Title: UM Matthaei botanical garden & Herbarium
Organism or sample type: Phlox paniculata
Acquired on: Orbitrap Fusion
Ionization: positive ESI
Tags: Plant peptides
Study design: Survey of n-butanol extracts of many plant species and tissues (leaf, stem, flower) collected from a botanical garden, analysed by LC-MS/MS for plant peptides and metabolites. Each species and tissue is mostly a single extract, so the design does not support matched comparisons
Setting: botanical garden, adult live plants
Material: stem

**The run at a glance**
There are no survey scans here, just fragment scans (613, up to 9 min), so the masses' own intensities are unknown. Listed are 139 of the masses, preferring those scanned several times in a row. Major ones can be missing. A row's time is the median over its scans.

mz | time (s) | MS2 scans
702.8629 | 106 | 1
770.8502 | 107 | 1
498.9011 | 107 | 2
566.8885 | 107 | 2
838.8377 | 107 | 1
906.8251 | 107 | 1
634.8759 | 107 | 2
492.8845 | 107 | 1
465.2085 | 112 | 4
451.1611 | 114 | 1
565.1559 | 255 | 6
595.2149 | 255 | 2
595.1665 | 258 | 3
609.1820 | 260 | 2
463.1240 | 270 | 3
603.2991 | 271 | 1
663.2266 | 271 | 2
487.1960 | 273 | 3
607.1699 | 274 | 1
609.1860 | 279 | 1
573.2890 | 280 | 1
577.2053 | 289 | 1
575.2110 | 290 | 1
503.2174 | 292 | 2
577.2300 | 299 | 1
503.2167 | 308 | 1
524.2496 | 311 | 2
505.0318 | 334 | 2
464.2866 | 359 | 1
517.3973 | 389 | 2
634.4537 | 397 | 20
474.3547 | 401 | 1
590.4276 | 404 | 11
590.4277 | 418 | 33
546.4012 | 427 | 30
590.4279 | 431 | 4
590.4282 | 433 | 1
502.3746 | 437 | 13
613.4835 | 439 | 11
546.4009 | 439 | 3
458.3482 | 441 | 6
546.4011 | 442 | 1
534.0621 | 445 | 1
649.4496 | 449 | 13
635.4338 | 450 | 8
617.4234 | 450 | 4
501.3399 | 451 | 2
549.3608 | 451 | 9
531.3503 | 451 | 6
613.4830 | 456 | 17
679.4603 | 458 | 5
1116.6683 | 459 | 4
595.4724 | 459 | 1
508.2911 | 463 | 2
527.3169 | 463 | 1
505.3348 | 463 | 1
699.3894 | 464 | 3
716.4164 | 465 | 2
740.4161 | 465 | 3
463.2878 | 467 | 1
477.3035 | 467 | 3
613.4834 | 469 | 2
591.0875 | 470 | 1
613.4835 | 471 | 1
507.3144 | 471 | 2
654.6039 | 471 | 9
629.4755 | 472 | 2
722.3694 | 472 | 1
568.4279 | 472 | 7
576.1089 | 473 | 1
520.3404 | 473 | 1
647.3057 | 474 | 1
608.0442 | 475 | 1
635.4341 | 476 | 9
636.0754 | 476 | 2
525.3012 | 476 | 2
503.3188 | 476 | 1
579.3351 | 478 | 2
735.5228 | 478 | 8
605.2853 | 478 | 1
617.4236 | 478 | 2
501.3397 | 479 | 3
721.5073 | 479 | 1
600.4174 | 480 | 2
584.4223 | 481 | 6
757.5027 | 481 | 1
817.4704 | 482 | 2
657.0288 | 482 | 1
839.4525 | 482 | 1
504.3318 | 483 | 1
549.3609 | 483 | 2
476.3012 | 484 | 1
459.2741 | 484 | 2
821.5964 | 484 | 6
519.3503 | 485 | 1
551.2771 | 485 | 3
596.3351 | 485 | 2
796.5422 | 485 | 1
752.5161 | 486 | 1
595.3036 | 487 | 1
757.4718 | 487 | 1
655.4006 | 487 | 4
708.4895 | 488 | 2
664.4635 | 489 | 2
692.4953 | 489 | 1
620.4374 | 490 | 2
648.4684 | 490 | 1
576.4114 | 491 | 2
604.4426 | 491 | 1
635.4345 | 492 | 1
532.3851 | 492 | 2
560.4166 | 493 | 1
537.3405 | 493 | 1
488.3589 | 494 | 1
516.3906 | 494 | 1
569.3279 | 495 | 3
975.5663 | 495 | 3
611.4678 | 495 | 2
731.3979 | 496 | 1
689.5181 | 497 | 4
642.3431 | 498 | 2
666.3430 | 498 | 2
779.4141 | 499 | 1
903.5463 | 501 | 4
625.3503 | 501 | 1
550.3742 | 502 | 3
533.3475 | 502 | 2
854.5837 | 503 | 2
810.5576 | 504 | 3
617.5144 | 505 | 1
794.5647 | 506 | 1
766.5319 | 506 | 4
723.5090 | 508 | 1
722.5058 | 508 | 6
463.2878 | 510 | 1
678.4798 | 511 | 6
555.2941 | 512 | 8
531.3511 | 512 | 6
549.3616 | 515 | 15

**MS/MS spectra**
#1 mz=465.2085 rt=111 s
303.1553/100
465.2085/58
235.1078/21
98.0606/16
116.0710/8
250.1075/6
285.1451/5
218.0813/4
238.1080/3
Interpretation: [M+H]+ of C19H32N2O11; a weak lead is COC1=C(NC(CCC(N)=O)COC2OC(CO)C(O)C(O)C2O)CC(O)(CO)CC1=O or something close to it. Estimated probability 0.51.
Structure candidates for C19H32N2O11 [M+H]+, most likely first:
  0.26 COC1=C(NC(CCC(N)=O)COC2OC(CO)C(O)C(O)C2O)CC(O)(CO)CC1=O
  0.13 COC1=C(NC(CCC(N)=O)COC2C(CO)OC(O)C(O)C2O)CC(O)(CO)CC1=O
  0.61 something else
Annotated peaks:
  m/z 465.2085 C19H33N2O11+ (precursor)
  m/z 303.1553 C13H23N2O6+ (C6H10O5 lost)
  m/z 285.1451 C13H21N2O5+ (C6H12O6 lost)
  m/z 250.1075 C13H16NO4+
  m/z 235.1078 C12H15N2O3+
  m/z 116.0710 C5H10NO2+
  m/z 98.0606 C5H8NO+

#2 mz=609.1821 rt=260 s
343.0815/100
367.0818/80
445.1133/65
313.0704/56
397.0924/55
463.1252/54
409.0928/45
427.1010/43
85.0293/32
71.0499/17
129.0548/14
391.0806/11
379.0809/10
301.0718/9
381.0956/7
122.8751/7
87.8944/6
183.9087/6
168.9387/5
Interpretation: [M+H]+ of C28H32O15; a weak lead is COc1cc(-c2cc(=O)c3c(O)c(C4OC(CO)C(O)C(O)C4OC4OC(C)C(O)C(O)C4O)c(O)cc3o2)ccc1O or something close to it. Estimated probability 0.53. Likely class: Flavonoids.
Structure candidates for C28H32O15 [M+H]+, most likely first:
  0.08 COc1cc(-c2cc(=O)c3c(O)c(C4OC(CO)C(O)C(O)C4OC4OC(C)C(O)C(O)C4O)c(O)cc3o2)ccc1O
  0.05 COc1ccc(-c2cc(=O)c3c(O)c(C4OC(CO)C(O)C(O)C4OC4OC(C)C(O)C(O)C4O)c(O)cc3o2)cc1O (in silico)
  0.03 COc1cc2oc(-c3ccc(O)c(O)c3)cc(=O)c2c(O)c1C1OC(CO)C(O)C(O)C1OC1OC(C)C(O)C(O)C1O
  0.84 something else
Annotated peaks:
  m/z 463.1252 C22H23O11+ (C6H10O4 lost)
  m/z 445.1133 C22H21O10+ (C6H12O5 lost)
  m/z 427.1010 C22H19O9+ (C6H14O6 lost)
  m/z 397.0924 C21H17O8+
  m/z 381.0956 C21H17O7+
  m/z 367.0818 C20H15O7+
  m/z 343.0815 C18H15O7+
  m/z 313.0704 C17H13O6+
  m/z 301.0718 C16H13O6+
  m/z 129.0548 C6H9O3+
  m/z 85.0293 C4H5O2+
  m/z 71.0499 C4H7O+

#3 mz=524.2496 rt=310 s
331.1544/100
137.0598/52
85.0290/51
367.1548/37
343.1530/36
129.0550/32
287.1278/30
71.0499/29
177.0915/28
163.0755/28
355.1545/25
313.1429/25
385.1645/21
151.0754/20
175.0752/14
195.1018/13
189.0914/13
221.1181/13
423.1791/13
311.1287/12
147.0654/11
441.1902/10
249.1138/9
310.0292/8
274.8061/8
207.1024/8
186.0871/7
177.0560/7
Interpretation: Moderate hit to Icariside E4, COc1cc(C2Oc3c(OC)cc(CCCO)cc3C2CO)ccc1OC1OC(C)C(O)C(O)C1O; C26H34O10 as [M+NH4]+. The formula is firmer than the structure. Belongs to 2-arylbenzofuran flavonoids.
Annotated peaks:
  m/z 441.1902 C25H29O7+
  m/z 423.1791 C25H27O6+
  m/z 343.1530 C20H23O5+ (C6H15NO5 lost)
  m/z 331.1544 C19H23O5+ (C7H15NO5 lost)
  m/z 313.1429 C19H21O4+
  m/z 287.1278 C17H19O4+
  m/z 221.1181 C13H17O3+
  m/z 207.1024 C12H15O3+
  m/z 195.1018 C11H15O3+
  m/z 177.0915 C11H13O2+
  m/z 175.0752 C11H11O2+
  m/z 163.0755 C10H11O2+
  m/z 151.0754 C9H11O2+
  m/z 147.0654 C6H11O4+
  m/z 137.0598 C8H9O2+
  m/z 129.0550 C6H9O3+
  m/z 85.0290 C4H5O2+
  m/z 71.0499 C4H7O+

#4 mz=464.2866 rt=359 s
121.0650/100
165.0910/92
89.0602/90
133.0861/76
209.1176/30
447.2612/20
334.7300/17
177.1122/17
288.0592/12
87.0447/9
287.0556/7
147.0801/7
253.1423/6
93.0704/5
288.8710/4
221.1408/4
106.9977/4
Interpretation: [M+NH4]+ of C22H38O9; best candidate, uncertain: OCCOCCOCCOCCOCCOCCOCCOCCOc1ccccc1. Estimated probability 0.67. Likely class: Phenol ethers.
Structure candidates for C22H38O9 [M+NH4]+, most likely first:
  0.67 OCCOCCOCCOCCOCCOCCOCCOCCOc1ccccc1
  0.33 something else
Annotated peaks:
  m/z 447.2612 C22H39O9+ (NH3 lost)
  m/z 209.1176 C12H17O3+
  m/z 177.1122 C8H17O4+
  m/z 165.0910 C10H13O2+
  m/z 147.0801 C10H11O+
  m/z 133.0861 C6H13O3+
  m/z 121.0650 C8H9O+
  m/z 93.0704 C7H9+
  m/z 89.0602 C4H9O2+
  m/z 87.0447 C4H7O2+

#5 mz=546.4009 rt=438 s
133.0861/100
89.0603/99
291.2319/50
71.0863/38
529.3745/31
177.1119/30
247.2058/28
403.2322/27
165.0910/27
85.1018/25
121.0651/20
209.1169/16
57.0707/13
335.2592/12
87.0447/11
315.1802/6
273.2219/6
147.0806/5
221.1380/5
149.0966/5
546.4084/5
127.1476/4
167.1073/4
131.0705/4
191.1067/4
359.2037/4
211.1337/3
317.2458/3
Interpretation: [M+NH4]+ of C29H52O8; a weak lead is CCCCCCCCCc1ccc(OCCOCCOCCOCCOCCOCCOCCO)cc1 or something close to it. Estimated probability 0.52. Likely class: Benzene and substituted derivatives.
Structure candidates for C29H52O8 [M+NH4]+, most likely first:
  0.22 CCCCCCCCCc1ccc(OCCOCCOCCOCCOCCOCCOCCO)cc1
  0.18 CCCCCCC(C)(C)c1ccc(OCCOCCOCCOCCOCCOCCOCCO)cc1
  0.60 something else
Annotated peaks:
  m/z 529.3745 C29H53O8+ (NH3 lost)
  m/z 403.2322 C20H35O8+ (C9H21N lost)
  m/z 315.1802 C16H27O6+
  m/z 291.2319 C19H31O2+
  m/z 273.2219 C19H29O+
  m/z 247.2058 C17H27O+
  m/z 209.1169 C12H17O3+
  m/z 165.0910 C10H13O2+
  m/z 149.0966 C10H13O+
  m/z 147.0806 C10H11O+
  m/z 127.1476 C9H19+
  m/z 121.0651 C8H9O+
  m/z 87.0447 C4H7O2+
  m/z 85.1018 C6H13+
  m/z 71.0863 C5H11+
  m/z 57.0707 C4H9+

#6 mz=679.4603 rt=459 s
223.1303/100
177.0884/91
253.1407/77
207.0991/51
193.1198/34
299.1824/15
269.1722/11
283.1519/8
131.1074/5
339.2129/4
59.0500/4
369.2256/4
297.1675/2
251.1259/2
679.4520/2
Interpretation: [M+Na]+ of C33H68O12, probably PPG (11), CC(O)COC(C)COC(C)COC(C)COC(C)COC(C)COC(C)COC(C)COC(C)COC(C)COC(C)CO. Estimated probability 0.83. Likely class: Organooxygen compounds. Another ion of the same compound would help confirm this.
Annotated peaks:
  m/z 299.1824 C14H28NaO5+
  m/z 269.1722 C13H26NaO4+
  m/z 131.1074 C7H15O2+
  m/z 59.0500 C3H7O+

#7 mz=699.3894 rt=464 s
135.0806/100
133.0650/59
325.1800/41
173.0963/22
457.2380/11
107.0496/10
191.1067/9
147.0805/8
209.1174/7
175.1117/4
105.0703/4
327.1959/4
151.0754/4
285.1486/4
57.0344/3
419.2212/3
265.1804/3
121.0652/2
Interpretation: [M+H]+ of C43H54O8; a weak lead is CCCCOCC(O)COc1ccc(C(C)(C)c2ccc(OCC(O)COc3ccc(C(C)(C)c4ccc(OCC5CO5)cc4)cc3)cc2)cc1 or something close to it. Estimated probability 0.52. Likely class: Benzene and substituted derivatives.
Structure candidates for C43H54O8 [M+H]+, most likely first:
  0.40 CCCCOCC(O)COc1ccc(C(C)(C)c2ccc(OCC(O)COc3ccc(C(C)(C)c4ccc(OCC5CO5)cc4)cc3)cc2)cc1
  0.12 CC(C)COCC(O)COc1ccc(C(C)(C)c2ccc(OCC(O)COc3ccc(C(C)(C)c4ccc(OCC5CO5)cc4)cc3)cc2)cc1
  0.48 something else
Annotated peaks:
  m/z 457.2380 C30H33O4+
  m/z 327.1959 C21H27O3+
  m/z 325.1800 C21H25O3+
  m/z 209.1174 C12H17O3+
  m/z 191.1067 C12H15O2+
  m/z 175.1117 C12H15O+
  m/z 173.0963 C12H13O+
  m/z 151.0754 C9H11O2+
  m/z 147.0805 C10H11O+
  m/z 135.0806 C9H11O+
  m/z 133.0650 C9H9O+
  m/z 107.0496 C7H7O+
  m/z 105.0703 C8H9+

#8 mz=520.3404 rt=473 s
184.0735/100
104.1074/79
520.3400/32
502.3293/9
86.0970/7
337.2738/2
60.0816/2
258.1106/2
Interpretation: Fragments are those of a lysophosphatidylcholine. Mass fits LPC 18:2, C26H50NO7P, as [M+H]+.
Annotated peaks:
  m/z 520.3400 C26H51NO7P+ (precursor)
  m/z 502.3293 C26H49NO6P+ (H2O lost)
  m/z 184.0735 C5H15NO4P+
  m/z 104.1074 C5H14NO+
  m/z 86.0970 C5H12N+

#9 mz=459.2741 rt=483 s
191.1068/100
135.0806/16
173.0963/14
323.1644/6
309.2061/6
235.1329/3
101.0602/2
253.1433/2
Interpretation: [M+H]+ of C27H38O6, probably CCCCOCCOCC(O)COc1ccc(C(C)(C)c2ccc(OCC3CO3)cc2)cc1. Estimated probability 0.71. Likely class: Benzene and substituted derivatives.
Structure candidates for C27H38O6 [M+H]+, most likely first:
  0.71 CCCCOCCOCC(O)COc1ccc(C(C)(C)c2ccc(OCC3CO3)cc2)cc1
  0.29 something else
Annotated peaks:
  m/z 309.2061 C18H29O4+ from *C(C)(C)c1ccc(OCC(O)COCCOCCCC)cc1
  m/z 191.1068 C12H15O2+ from *C(C)(C)c1ccc(OCC2CO2)cc1
  m/z 173.0963 C12H13O+
  m/z 135.0806 C9H11O+

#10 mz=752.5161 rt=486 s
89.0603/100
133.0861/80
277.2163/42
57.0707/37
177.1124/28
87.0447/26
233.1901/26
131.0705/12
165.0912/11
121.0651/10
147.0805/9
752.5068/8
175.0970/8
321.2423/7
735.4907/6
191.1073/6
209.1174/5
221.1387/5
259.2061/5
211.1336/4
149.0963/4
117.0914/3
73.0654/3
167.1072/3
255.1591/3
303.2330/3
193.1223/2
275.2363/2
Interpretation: [M+NH4]+ of C38H70O13, probably CC(C)(C)CC(C)(C)c1ccc(OCCOCCOCCOCCOCCOCCOCCOCCOCCOCCOCCOCCO)cc1. Estimated probability 0.74. Likely class: Benzene and substituted derivatives.
Structure candidates for C38H70O13 [M+NH4]+, most likely first:
  0.74 CC(C)(C)CC(C)(C)c1ccc(OCCOCCOCCOCCOCCOCCOCCOCCOCCOCCOCCOCCO)cc1
  0.04 CCCCCCCCc1ccc(OCCOCCOCCOCCOCCOCCOCCOCCOCCOCCOCCOCCO)cc1
  0.22 something else
Annotated peaks:
  m/z 735.4907 C38H71O13+ (NH3 lost)
  m/z 321.2423 C20H33O3+ from *CCOCCOCCOc1ccc(C(C)(C)CC(C)(C)C)cc1
  m/z 277.2163 C18H29O2+ from *CCOCCOc1ccc(C(C)(C)CC(C)(C)C)cc1
  m/z 259.2061 C18H27O+
  m/z 233.1901 C16H25O+ from *CCOc1ccc(C(C)(C)CC(C)(C)C)cc1
  m/z 221.1387 C10H21O5+ from *CCOCCOCCOCCOCCO
  m/z 211.1336 C12H19O3+
  m/z 209.1174 C12H17O3+
  m/z 191.1073 C12H15O2+
  m/z 177.1124 C8H17O4+ from *CCOCCOCCOCCO
  m/z 175.0970 C8H15O4+
  m/z 165.0912 C10H13O2+
  m/z 147.0805 C10H11O+
  m/z 133.0861 C6H13O3+ from *CCOCCOCCO
  m/z 131.0705 C6H11O3+
  m/z 121.0651 C8H9O+
  m/z 89.0603 C4H9O2+ from *CCOCCO
  m/z 87.0447 C4H7O2+
  m/z 57.0707 C4H9+ from *C(C)(C)C

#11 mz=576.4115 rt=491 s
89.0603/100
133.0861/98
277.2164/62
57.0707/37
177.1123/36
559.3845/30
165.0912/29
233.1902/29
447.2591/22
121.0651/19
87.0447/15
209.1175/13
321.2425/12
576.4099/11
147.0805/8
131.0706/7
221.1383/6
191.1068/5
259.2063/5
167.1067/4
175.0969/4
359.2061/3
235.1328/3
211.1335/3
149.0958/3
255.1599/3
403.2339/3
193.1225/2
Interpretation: [M+NH4]+ of C30H54O9; best candidate, uncertain: Anapoe-X-114, CC(C)(C)CC(C)(C)c1ccc(OCCOCCOCCOCCOCCOCCOCCOCCO)cc1. Estimated probability 0.54.
Structure candidates for C30H54O9 [M+NH4]+, most likely first:
  0.54 Anapoe-X-114, CC(C)(C)CC(C)(C)c1ccc(OCCOCCOCCOCCOCCOCCOCCOCCO)cc1
  0.11 CCCCCCCCc1ccc(OCCOCCOCCOCCOCCOCCOCCOCCO)cc1
  0.35 something else
Annotated peaks:
  m/z 576.4099 C30H58NO9+ (precursor)
  m/z 559.3845 C30H55O9+ (NH3 lost)
  m/z 447.2591 C22H39O9+ (C8H19N lost)
  m/z 277.2164 C18H29O2+
  m/z 259.2063 C18H27O+
  m/z 233.1902 C16H25O+
  m/z 221.1383 C10H21O5+
  m/z 209.1175 C12H17O3+
  m/z 191.1068 C12H15O2+
  m/z 177.1123 C8H17O4+
  m/z 165.0912 C10H13O2+
  m/z 147.0805 C10H11O+
  m/z 133.0861 C6H13O3+
  m/z 131.0706 C6H11O3+
  m/z 121.0651 C8H9O+
  m/z 89.0603 C4H9O2+
  m/z 87.0447 C4H7O2+
  m/z 57.0707 C4H9+

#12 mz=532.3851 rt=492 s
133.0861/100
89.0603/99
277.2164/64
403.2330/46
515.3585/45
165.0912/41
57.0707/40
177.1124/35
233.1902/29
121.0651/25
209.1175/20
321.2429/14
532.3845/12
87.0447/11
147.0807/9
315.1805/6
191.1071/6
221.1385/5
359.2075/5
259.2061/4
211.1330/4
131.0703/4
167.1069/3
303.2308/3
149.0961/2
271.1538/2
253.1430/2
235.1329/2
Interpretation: [M+NH4]+ of C28H50O8, probably CC(C)(C)CC(C)(C)c1ccc(OCCOCCOCCOCCOCCOCCOCCO)cc1. Estimated probability 0.79. Likely class: Benzene and substituted derivatives.
Structure candidates for C28H50O8 [M+NH4]+, most likely first:
  0.79 CC(C)(C)CC(C)(C)c1ccc(OCCOCCOCCOCCOCCOCCOCCO)cc1
  0.21 something else
Annotated peaks:
  m/z 532.3845 C28H54NO8+ (precursor)
  m/z 515.3585 C28H51O8+ (NH3 lost)
  m/z 403.2330 C20H35O8+ from *c1ccc(OCCOCCOCCOCCOCCOCCOCCO)cc1
  m/z 359.2075 C18H31O7+ (C10H23NO lost)
  m/z 315.1805 C16H27O6+
  m/z 277.2164 C18H29O2+ from *CCOCCOc1ccc(C(C)(C)CC(C)(C)C)cc1
  m/z 259.2061 C18H27O+
  m/z 233.1902 C16H25O+ from *CCOc1ccc(C(C)(C)CC(C)(C)C)cc1
  m/z 211.1330 C12H19O3+
  m/z 209.1175 C12H17O3+
  m/z 191.1071 C12H15O2+
  m/z 165.0912 C10H13O2+
  m/z 147.0807 C10H11O+
  m/z 131.0703 C6H11O3+
  m/z 121.0651 C8H9O+
  m/z 87.0447 C4H7O2+
  m/z 57.0707 C4H9+ from *C(C)(C)C

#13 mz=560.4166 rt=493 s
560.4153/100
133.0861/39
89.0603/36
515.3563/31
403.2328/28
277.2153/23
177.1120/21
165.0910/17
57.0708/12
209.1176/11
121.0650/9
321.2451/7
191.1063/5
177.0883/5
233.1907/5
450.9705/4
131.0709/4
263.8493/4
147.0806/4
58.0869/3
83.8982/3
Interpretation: [M+NH4]+ of C30H54O8; best candidate, uncertain: CCOCCOCCOCCOCCOCCOCCOCCOc1ccc(C(C)(C)CC(C)(C)C)cc1. Estimated probability 0.54. Likely class: Benzene and substituted derivatives.
Structure candidates for C30H54O8 [M+NH4]+, most likely first:
  0.54 CCOCCOCCOCCOCCOCCOCCOCCOc1ccc(C(C)(C)CC(C)(C)C)cc1
  0.46 something else
Annotated peaks:
  m/z 560.4153 C30H58NO8+ (precursor)
  m/z 515.3563 C28H51O8+ (C2H7N lost)
  m/z 403.2328 C20H35O8+ (C10H23N lost)
  m/z 277.2153 C18H29O2+
  m/z 233.1907 C16H25O+
  m/z 209.1176 C12H17O3+
  m/z 191.1063 C12H15O2+
  m/z 165.0910 C10H13O2+
  m/z 147.0806 C10H11O+
  m/z 131.0709 C6H11O3+
  m/z 121.0650 C8H9O+
  m/z 57.0708 C4H9+

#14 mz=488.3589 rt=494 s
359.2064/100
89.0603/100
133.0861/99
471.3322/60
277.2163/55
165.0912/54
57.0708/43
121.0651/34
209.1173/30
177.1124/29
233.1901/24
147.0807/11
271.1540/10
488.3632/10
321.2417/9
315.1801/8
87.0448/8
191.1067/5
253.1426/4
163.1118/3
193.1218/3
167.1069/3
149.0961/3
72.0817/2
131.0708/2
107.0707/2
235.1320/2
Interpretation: [M+NH4]+ of C26H46O7, probably CC(C)(C)CC(C)(C)c1ccc(OCCOCCOCCOCCOCCOCCO)cc1. Estimated probability 0.78. Likely class: Benzene and substituted derivatives.
Structure candidates for C26H46O7 [M+NH4]+, most likely first:
  0.78 CC(C)(C)CC(C)(C)c1ccc(OCCOCCOCCOCCOCCOCCO)cc1
  0.22 something else
Annotated peaks:
  m/z 488.3632 C26H50NO7+ (precursor)
  m/z 471.3322 C26H47O7+ (NH3 lost)
  m/z 359.2064 C18H31O7+ from *c1ccc(OCCOCCOCCOCCOCCOCCO)cc1
  m/z 315.1801 C16H27O6+ (C10H23NO lost)
  m/z 271.1540 C14H23O5+
  m/z 253.1426 C14H21O4+
  m/z 233.1901 C16H25O+ from *CCOc1ccc(C(C)(C)CC(C)(C)C)cc1
  m/z 209.1173 C12H17O3+
  m/z 191.1067 C12H15O2+
  m/z 165.0912 C10H13O2+
  m/z 147.0807 C10H11O+
  m/z 121.0651 C8H9O+
  m/z 87.0448 C4H7O2+
  m/z 57.0708 C4H9+ from *C(C)(C)C

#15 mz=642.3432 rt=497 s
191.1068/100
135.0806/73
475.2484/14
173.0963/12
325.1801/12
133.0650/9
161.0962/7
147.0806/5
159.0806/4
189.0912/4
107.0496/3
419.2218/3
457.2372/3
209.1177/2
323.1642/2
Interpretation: [M+NH4]+ of C39H44O7, probably CC(C)(c1ccc(OCC(O)COc2ccc(C(C)(C)c3ccc(OCC4CO4)cc3)cc2)cc1)c1ccc(OCC2CO2)cc1. Estimated probability 0.70. Likely class: Benzene and substituted derivatives.
Structure candidates for C39H44O7 [M+NH4]+, most likely first:
  0.70 CC(C)(c1ccc(OCC(O)COc2ccc(C(C)(C)c3ccc(OCC4CO4)cc3)cc2)cc1)c1ccc(OCC2CO2)cc1
  0.30 something else
Annotated peaks:
  m/z 475.2484 C30H35O5+ (C9H13NO2 lost)
  m/z 325.1801 C21H25O3+
  m/z 191.1068 C12H15O2+ from *C(C)(C)c1ccc(OCC2CO2)cc1
  m/z 189.0912 C12H13O2+
  m/z 173.0963 C12H13O+
  m/z 161.0962 C11H13O+
  m/z 159.0806 C11H11O+
  m/z 147.0806 C10H11O+
  m/z 135.0806 C9H11O+
  m/z 133.0650 C9H9O+

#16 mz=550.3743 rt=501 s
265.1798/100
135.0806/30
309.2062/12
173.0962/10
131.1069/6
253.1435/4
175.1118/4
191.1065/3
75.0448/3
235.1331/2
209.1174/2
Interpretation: [M+NH4]+ of C31H48O7; best candidate, uncertain: CCCCOCCOCC(O)COc1ccc(C(C)(C)c2ccc(OCC(O)COCCCC)cc2)cc1. Estimated probability 0.65. Likely class: Benzene and substituted derivatives.
Structure candidates for C31H48O7 [M+NH4]+, most likely first:
  0.65 CCCCOCCOCC(O)COc1ccc(C(C)(C)c2ccc(OCC(O)COCCCC)cc2)cc1
  0.03 CC(C)COCCOCC(O)COc1ccc(C(C)(C)c2ccc(OCC(O)COCC(C)C)cc2)cc1 (in silico)
  0.32 something else
Annotated peaks:
  m/z 309.2062 C18H29O4+
  m/z 265.1798 C16H25O3+
  m/z 173.0962 C12H13O+
  m/z 135.0806 C9H11O+
  m/z 131.1069 C7H15O2+

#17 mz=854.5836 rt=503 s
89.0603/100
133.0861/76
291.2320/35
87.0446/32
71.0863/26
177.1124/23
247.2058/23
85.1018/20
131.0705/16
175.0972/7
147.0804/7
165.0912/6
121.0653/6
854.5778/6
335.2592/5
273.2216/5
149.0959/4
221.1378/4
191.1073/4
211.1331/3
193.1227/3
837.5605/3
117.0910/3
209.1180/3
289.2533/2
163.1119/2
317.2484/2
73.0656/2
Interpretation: [M+NH4]+ of C43H80O15; a weak lead is CCCCCCCCCc1ccc(OCCOCCOCCOCCOCCOCCOCCOCCOCCOCCOCCOCCOCCOCCO)cc1 or something close to it. Estimated probability 0.52. Likely class: Phenol ethers.
Structure candidates for C43H80O15 [M+NH4]+, most likely first:
  0.33 CCCCCCCCCc1ccc(OCCOCCOCCOCCOCCOCCOCCOCCOCCOCCOCCOCCOCCOCCO)cc1
  0.06 CCC(C)CCC(CC)c1ccc(OCCOCCOCCOCCOCCOCCOCCOCCOCCOCCOCCOCCOCCOCCO)cc1
  0.04 CCCCCCC(C)(C)c1ccc(OCCOCCOCCOCCOCCOCCOCCOCCOCCOCCOCCOCCOCCOCCO)cc1
  0.57 something else
Annotated peaks:
  m/z 854.5778 C43H84NO15+ (precursor)
  m/z 335.2592 C21H35O3+
  m/z 291.2320 C19H31O2+
  m/z 273.2216 C19H29O+
  m/z 247.2058 C17H27O+
  m/z 177.1124 C8H17O4+
  m/z 175.0972 C8H15O4+
  m/z 165.0912 C10H13O2+
  m/z 147.0804 C10H11O+
  m/z 133.0861 C6H13O3+
  m/z 131.0705 C6H11O3+
  m/z 121.0653 C8H9O+
  m/z 89.0603 C4H9O2+
  m/z 87.0446 C4H7O2+
  m/z 85.1018 C6H13+
  m/z 71.0863 C5H11+

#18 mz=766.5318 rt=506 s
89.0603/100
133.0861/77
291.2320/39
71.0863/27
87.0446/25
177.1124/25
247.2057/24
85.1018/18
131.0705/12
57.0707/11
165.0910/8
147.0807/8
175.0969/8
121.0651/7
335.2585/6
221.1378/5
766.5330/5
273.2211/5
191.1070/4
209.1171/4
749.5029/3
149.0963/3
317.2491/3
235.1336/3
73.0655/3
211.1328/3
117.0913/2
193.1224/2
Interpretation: [M+NH4]+ of C39H72O13; a weak lead is CCCCCCCCCc1ccc(OCCOCCOCCOCCOCCOCCOCCOCCOCCOCCOCCOCCO)cc1 or something close to it. Estimated probability 0.52.
Structure candidates for C39H72O13 [M+NH4]+, most likely first:
  0.33 CCCCCCCCCc1ccc(OCCOCCOCCOCCOCCOCCOCCOCCOCCOCCOCCOCCO)cc1
  0.04 CCCCCCC(C)(C)c1ccc(OCCOCCOCCOCCOCCOCCOCCOCCOCCOCCOCCOCCO)cc1
  0.63 something else
Annotated peaks:
  m/z 766.5330 C39H76NO13+ (precursor)
  m/z 335.2585 C21H35O3+
  m/z 291.2320 C19H31O2+
  m/z 273.2211 C19H29O+
  m/z 247.2057 C17H27O+
  m/z 221.1378 C10H21O5+
  m/z 191.1070 C12H15O2+
  m/z 177.1124 C8H17O4+
  m/z 175.0969 C8H15O4+
  m/z 165.0910 C10H13O2+
  m/z 147.0807 C10H11O+
  m/z 133.0861 C6H13O3+
  m/z 131.0705 C6H11O3+
  m/z 121.0651 C8H9O+
  m/z 89.0603 C4H9O2+
  m/z 87.0446 C4H7O2+
  m/z 85.1018 C6H13+
  m/z 71.0863 C5H11+
  m/z 57.0707 C4H9+

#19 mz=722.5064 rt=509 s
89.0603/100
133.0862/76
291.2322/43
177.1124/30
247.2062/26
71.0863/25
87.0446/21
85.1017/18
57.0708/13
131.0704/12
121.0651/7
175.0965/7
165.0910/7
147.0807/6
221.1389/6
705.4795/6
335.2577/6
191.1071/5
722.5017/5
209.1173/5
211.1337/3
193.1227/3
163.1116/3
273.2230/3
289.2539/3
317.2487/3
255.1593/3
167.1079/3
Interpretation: [M+NH4]+ of C37H68O12; a weak lead is CCCCCCCCCc1ccc(OCCOCCOCCOCCOCCOCCOCCOCCOCCOCCOCCO)cc1 or something close to it. Estimated probability 0.52. Likely class: Phenol ethers.
Structure candidates for C37H68O12 [M+NH4]+, most likely first:
  0.37 CCCCCCCCCc1ccc(OCCOCCOCCOCCOCCOCCOCCOCCOCCOCCOCCO)cc1
  0.11 CCCCCCC(C)(C)c1ccc(OCCOCCOCCOCCOCCOCCOCCOCCOCCOCCOCCO)cc1
  0.06 CCC(C)CCC(CC)c1ccc(OCCOCCOCCOCCOCCOCCOCCOCCOCCOCCOCCO)cc1
  0.46 something else
Annotated peaks:
  m/z 722.5017 C37H72NO12+ (precursor)
  m/z 705.4795 C37H69O12+ (NH3 lost)
  m/z 335.2577 C21H35O3+
  m/z 291.2322 C19H31O2+
  m/z 247.2062 C17H27O+
  m/z 221.1389 C10H21O5+
  m/z 209.1173 C12H17O3+
  m/z 191.1071 C12H15O2+
  m/z 177.1124 C8H17O4+
  m/z 175.0965 C8H15O4+
  m/z 165.0910 C10H13O2+
  m/z 147.0807 C10H11O+
  m/z 133.0862 C6H13O3+
  m/z 131.0704 C6H11O3+
  m/z 121.0651 C8H9O+
  m/z 89.0603 C4H9O2+
  m/z 87.0446 C4H7O2+
  m/z 85.1017 C6H13+
  m/z 71.0863 C5H11+
  m/z 57.0708 C4H9+

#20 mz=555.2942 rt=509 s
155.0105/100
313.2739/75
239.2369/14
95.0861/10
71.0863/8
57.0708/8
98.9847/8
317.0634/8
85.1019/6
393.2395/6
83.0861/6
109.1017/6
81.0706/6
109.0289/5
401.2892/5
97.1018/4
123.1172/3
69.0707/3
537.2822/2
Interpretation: Lipid LPI 16:0 (C25H49O12P, [M+H-H2O]+); chains and positions are not fixed. Estimated probability 0.91.
Annotated peaks:
  m/z 401.2892 C22H41O6+ (C3H7O5P lost)
  m/z 393.2395 C19H38O6P+ (C6H10O5 lost)
  m/z 317.0634 C9H18O10P+
  m/z 313.2739 C19H37O3+
  m/z 239.2369 C16H31O+
  m/z 155.0105 C3H8O5P+
  m/z 109.1017 C8H13+
  m/z 109.0289 C6H5O2+
  m/z 98.9847 H4O4P+
  m/z 95.0861 C7H11+
  m/z 85.1019 C6H13+
  m/z 83.0861 C6H11+
  m/z 81.0706 C6H9+
  m/z 71.0863 C5H11+
  m/z 57.0708 C4H9+

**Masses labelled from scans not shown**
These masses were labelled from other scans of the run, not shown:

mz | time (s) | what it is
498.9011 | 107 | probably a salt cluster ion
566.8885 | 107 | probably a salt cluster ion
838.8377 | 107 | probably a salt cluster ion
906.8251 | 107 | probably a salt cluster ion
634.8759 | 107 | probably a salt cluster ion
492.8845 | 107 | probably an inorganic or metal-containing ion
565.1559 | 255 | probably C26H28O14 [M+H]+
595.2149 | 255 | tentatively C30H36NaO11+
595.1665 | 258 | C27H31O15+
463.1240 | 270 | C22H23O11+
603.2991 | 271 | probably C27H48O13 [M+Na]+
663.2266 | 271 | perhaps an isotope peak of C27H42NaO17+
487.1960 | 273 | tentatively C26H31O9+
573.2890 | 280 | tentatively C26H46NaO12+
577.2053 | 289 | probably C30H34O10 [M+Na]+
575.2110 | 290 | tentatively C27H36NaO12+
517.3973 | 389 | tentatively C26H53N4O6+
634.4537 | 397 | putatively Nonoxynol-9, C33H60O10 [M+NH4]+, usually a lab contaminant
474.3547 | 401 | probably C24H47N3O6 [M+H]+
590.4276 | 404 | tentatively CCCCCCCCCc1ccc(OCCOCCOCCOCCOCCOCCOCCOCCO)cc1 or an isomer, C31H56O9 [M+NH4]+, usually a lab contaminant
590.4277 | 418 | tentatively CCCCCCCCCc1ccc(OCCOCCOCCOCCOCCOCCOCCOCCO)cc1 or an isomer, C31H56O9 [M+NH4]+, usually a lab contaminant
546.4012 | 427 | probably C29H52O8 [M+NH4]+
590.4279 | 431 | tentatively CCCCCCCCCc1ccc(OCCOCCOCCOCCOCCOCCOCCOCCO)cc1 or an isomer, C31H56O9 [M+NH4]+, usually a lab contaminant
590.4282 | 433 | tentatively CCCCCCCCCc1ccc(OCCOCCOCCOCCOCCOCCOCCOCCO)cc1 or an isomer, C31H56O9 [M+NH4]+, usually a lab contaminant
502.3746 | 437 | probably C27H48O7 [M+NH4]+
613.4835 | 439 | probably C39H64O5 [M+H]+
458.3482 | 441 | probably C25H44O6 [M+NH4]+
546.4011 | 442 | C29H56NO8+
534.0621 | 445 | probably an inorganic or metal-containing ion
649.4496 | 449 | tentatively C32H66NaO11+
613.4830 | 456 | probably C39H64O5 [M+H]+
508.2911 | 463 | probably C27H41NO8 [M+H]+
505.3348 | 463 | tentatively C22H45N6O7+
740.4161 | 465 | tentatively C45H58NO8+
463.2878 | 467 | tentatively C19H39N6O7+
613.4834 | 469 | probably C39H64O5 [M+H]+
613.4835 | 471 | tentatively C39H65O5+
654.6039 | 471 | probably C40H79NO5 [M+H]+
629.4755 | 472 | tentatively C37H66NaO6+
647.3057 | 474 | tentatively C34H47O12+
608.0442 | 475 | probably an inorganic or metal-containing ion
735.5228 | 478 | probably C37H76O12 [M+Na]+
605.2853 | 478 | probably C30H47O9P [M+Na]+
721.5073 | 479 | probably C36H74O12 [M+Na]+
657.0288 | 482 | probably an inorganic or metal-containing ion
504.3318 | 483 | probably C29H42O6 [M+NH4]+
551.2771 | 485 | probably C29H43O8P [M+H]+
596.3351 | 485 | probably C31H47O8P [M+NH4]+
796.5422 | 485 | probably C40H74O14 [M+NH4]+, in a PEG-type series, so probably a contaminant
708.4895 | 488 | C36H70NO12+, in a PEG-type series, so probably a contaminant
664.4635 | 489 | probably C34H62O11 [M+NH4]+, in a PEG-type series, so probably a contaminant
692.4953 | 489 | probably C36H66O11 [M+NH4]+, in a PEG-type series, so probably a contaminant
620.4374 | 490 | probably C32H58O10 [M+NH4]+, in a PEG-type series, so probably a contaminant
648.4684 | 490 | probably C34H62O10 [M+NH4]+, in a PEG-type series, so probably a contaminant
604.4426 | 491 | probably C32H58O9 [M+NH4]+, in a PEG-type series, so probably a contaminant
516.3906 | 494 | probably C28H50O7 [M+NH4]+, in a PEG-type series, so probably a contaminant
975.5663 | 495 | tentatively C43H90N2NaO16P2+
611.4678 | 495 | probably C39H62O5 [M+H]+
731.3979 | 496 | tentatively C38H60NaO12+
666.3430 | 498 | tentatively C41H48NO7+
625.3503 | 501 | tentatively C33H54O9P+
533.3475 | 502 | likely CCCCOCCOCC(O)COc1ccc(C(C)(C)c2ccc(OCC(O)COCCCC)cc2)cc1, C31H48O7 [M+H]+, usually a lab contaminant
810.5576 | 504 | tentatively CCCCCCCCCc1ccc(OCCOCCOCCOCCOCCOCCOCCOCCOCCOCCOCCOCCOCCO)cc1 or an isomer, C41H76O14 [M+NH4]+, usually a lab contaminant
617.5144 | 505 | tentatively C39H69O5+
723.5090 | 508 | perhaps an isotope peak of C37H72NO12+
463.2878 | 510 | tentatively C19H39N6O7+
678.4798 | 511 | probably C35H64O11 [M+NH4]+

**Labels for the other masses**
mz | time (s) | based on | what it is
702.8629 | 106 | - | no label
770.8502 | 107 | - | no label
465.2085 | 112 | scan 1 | tentatively COC1=C(NC(CCC(N)=O)COC2OC(CO)C(O)C(O)C2O)CC(O)(CO)CC1=O or an isomer, C19H32N2O11 [M+H]+
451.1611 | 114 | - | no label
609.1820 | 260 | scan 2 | tentatively COc1cc(-c2cc(=O)c3c(O)c(C4OC(CO)C(O)C(O)C4OC4OC(C)C(O)C(O)C4O)c(O)cc3o2)ccc1O or an isomer, C28H32O15 [M+H]+
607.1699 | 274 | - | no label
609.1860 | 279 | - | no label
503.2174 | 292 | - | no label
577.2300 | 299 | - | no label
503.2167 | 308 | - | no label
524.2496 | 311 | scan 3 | tentatively Icariside E4 or an isomer, C26H34O10 [M+NH4]+
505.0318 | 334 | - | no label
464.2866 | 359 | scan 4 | tentatively OCCOCCOCCOCCOCCOCCOCCOCCOc1ccccc1, C22H38O9 [M+NH4]+, usually a lab contaminant
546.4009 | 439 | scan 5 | tentatively CCCCCCCCCc1ccc(OCCOCCOCCOCCOCCOCCOCCO)cc1 or an isomer, C29H52O8 [M+NH4]+, usually a lab contaminant
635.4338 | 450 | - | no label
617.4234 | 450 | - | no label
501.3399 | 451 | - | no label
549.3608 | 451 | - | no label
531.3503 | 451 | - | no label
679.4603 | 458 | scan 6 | likely PPG (11), C33H68O12 [M+Na]+, usually a lab contaminant
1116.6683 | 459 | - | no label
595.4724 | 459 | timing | probably [M+H-H2O]+ of the molecule that gives 613.4830 (C39H64O5)
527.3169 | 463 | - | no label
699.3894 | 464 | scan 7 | tentatively CCCCOCC(O)COc1ccc(C(C)(C)c2ccc(OCC(O)COc3ccc(C(C)(C)c4ccc(OCC5CO5)cc4)cc3)cc2)cc1 or an isomer, C43H54O8 [M+H]+
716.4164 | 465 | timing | probably [M+NH4]+ of the molecule that gives 699.3894 (C43H54O8)
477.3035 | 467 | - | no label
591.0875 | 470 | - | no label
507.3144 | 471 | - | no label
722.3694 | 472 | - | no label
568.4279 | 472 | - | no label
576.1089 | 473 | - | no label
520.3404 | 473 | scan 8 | LPC 18:2, C26H50NO7P [M+H]+
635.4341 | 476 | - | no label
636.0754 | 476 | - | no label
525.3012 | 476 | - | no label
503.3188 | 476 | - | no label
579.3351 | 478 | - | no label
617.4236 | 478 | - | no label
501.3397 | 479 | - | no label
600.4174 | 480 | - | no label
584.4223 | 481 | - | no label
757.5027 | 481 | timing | probably [M+2Na-H]+ of the molecule that gives 735.5228 (C37H76O12)
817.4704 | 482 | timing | probably [M+K]+ of the molecule that gives 796.5422 (C40H74O14), in a PEG-type series, so probably a contaminant
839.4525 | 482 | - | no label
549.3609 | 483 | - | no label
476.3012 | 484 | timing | probably [M+NH4]+ of the molecule that gives 459.2741 (C27H38O6), usually a lab contaminant
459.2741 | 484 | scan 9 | likely CCCCOCCOCC(O)COc1ccc(C(C)(C)c2ccc(OCC3CO3)cc2)cc1, C27H38O6 [M+H]+, usually a lab contaminant
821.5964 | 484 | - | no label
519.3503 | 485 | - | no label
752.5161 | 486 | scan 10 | likely CC(C)(C)CC(C)(C)c1ccc(OCCOCCOCCOCCOCCOCCOCCOCCOCCOCCOCCOCCO)cc1, C38H70O13 [M+NH4]+, usually a lab contaminant
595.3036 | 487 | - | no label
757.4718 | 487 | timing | probably [M+Na]+ of the molecule that gives 752.5161 (C38H70O13), usually a lab contaminant
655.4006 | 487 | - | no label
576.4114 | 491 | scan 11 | tentatively Anapoe-X-114, C30H54O9 [M+NH4]+, usually a lab contaminant
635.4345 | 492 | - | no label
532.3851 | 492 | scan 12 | likely CC(C)(C)CC(C)(C)c1ccc(OCCOCCOCCOCCOCCOCCOCCO)cc1, C28H50O8 [M+NH4]+, usually a lab contaminant
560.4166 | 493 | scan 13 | tentatively CCOCCOCCOCCOCCOCCOCCOCCOc1ccc(C(C)(C)CC(C)(C)C)cc1, C30H54O8 [M+NH4]+, usually a lab contaminant
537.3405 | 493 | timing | probably [M+Na]+ of the molecule that gives 532.3851 (C28H50O8), usually a lab contaminant
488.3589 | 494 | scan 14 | likely CC(C)(C)CC(C)(C)c1ccc(OCCOCCOCCOCCOCCOCCO)cc1, C26H46O7 [M+NH4]+, usually a lab contaminant
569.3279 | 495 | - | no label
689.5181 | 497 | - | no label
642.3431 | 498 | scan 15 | likely CC(C)(c1ccc(OCC(O)COc2ccc(C(C)(C)c3ccc(OCC4CO4)cc3)cc2)cc1)c1ccc(OCC2CO2)cc1, C39H44O7 [M+NH4]+, usually a lab contaminant
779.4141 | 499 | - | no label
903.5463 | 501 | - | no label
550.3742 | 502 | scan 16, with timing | probably [M+NH4]+ of the molecule that gives 533.3475 (C31H48O7), usually a lab contaminant
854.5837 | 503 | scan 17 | tentatively CCCCCCCCCc1ccc(OCCOCCOCCOCCOCCOCCOCCOCCOCCOCCOCCOCCOCCOCCO)cc1 or an isomer, C43H80O15 [M+NH4]+, usually a lab contaminant
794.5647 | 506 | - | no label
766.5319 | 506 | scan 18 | tentatively CCCCCCCCCc1ccc(OCCOCCOCCOCCOCCOCCOCCOCCOCCOCCOCCOCCO)cc1 or an isomer, C39H72O13 [M+NH4]+, usually a lab contaminant
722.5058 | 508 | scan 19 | tentatively CCCCCCCCCc1ccc(OCCOCCOCCOCCOCCOCCOCCOCCOCCOCCOCCO)cc1 or an isomer, C37H68O12 [M+NH4]+, usually a lab contaminant
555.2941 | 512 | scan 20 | LPI 16:0, C25H49O12P [M+H-H2O]+
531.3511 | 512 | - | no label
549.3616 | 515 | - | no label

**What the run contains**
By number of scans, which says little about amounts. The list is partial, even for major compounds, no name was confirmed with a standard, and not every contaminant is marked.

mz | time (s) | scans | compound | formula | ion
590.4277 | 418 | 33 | tentatively CCCCCCCCCc1ccc(OCCOCCOCCOCCOCCOCCOCCOCCO)cc1 or an isomer, usually a lab contaminant | C31H56O9 | [M+NH4]+
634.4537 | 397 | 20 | putatively Nonoxynol-9, usually a lab contaminant | C33H60O10 | [M+NH4]+
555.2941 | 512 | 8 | LPI 16:0 | C25H49O12P | [M+H-H2O]+
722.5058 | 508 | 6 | tentatively CCCCCCCCCc1ccc(OCCOCCOCCOCCOCCOCCOCCOCCOCCOCCOCCO)cc1 or an isomer, usually a lab contaminant | C37H68O12 | [M+NH4]+
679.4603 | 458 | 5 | likely PPG (11), usually a lab contaminant | C33H68O12 | [M+Na]+
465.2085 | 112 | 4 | tentatively COC1=C(NC(CCC(N)=O)COC2OC(CO)C(O)C(O)C2O)CC(O)(CO)CC1=O or an isomer | C19H32N2O11 | [M+H]+
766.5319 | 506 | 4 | tentatively CCCCCCCCCc1ccc(OCCOCCOCCOCCOCCOCCOCCOCCOCCOCCOCCOCCO)cc1 or an isomer, usually a lab contaminant | C39H72O13 | [M+NH4]+
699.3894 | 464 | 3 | tentatively CCCCOCC(O)COc1ccc(C(C)(C)c2ccc(OCC(O)COc3ccc(C(C)(C)c4ccc(OCC5CO5)cc4)cc3)cc2)cc1 or an isomer | C43H54O8 | [M+H]+
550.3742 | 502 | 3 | likely CCCCOCCOCC(O)COc1ccc(C(C)(C)c2ccc(OCC(O)COCCCC)cc2)cc1, usually a lab contaminant | C31H48O7 | probably [M+NH4]+
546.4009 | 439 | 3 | tentatively CCCCCCCCCc1ccc(OCCOCCOCCOCCOCCOCCOCCO)cc1 or an isomer, usually a lab contaminant | C29H52O8 | [M+NH4]+
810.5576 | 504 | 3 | tentatively CCCCCCCCCc1ccc(OCCOCCOCCOCCOCCOCCOCCOCCOCCOCCOCCOCCOCCO)cc1 or an isomer, usually a lab contaminant | C41H76O14 | [M+NH4]+
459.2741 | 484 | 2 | likely CCCCOCCOCC(O)COc1ccc(C(C)(C)c2ccc(OCC3CO3)cc2)cc1, usually a lab contaminant | C27H38O6 | [M+H]+
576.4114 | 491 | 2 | tentatively Anapoe-X-114, usually a lab contaminant | C30H54O9 | [M+NH4]+
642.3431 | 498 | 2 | likely CC(C)(c1ccc(OCC(O)COc2ccc(C(C)(C)c3ccc(OCC4CO4)cc3)cc2)cc1)c1ccc(OCC2CO2)cc1, usually a lab contaminant | C39H44O7 | [M+NH4]+
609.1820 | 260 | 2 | tentatively COc1cc(-c2cc(=O)c3c(O)c(C4OC(CO)C(O)C(O)C4OC4OC(C)C(O)C(O)C4O)c(O)cc3o2)ccc1O or an isomer | C28H32O15 | [M+H]+
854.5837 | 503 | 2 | tentatively CCCCCCCCCc1ccc(OCCOCCOCCOCCOCCOCCOCCOCCOCCOCCOCCOCCOCCOCCO)cc1 or an isomer, usually a lab contaminant | C43H80O15 | [M+NH4]+
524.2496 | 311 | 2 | tentatively Icariside E4 or an isomer | C26H34O10 | [M+NH4]+
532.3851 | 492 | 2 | likely CC(C)(C)CC(C)(C)c1ccc(OCCOCCOCCOCCOCCOCCOCCO)cc1, usually a lab contaminant | C28H50O8 | [M+NH4]+
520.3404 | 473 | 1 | LPC 18:2 | C26H50NO7P | [M+H]+
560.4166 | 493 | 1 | tentatively CCOCCOCCOCCOCCOCCOCCOCCOc1ccc(C(C)(C)CC(C)(C)C)cc1, usually a lab contaminant | C30H54O8 | [M+NH4]+
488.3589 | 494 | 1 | likely CC(C)(C)CC(C)(C)c1ccc(OCCOCCOCCOCCOCCOCCO)cc1, usually a lab contaminant | C26H46O7 | [M+NH4]+
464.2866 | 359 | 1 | tentatively OCCOCCOCCOCCOCCOCCOCCOCCOc1ccccc1, usually a lab contaminant | C22H38O9 | [M+NH4]+
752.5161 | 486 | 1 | likely CC(C)(C)CC(C)(C)c1ccc(OCCOCCOCCOCCOCCOCCOCCOCCOCCOCCOCCOCCO)cc1, usually a lab contaminant | C38H70O13 | [M+NH4]+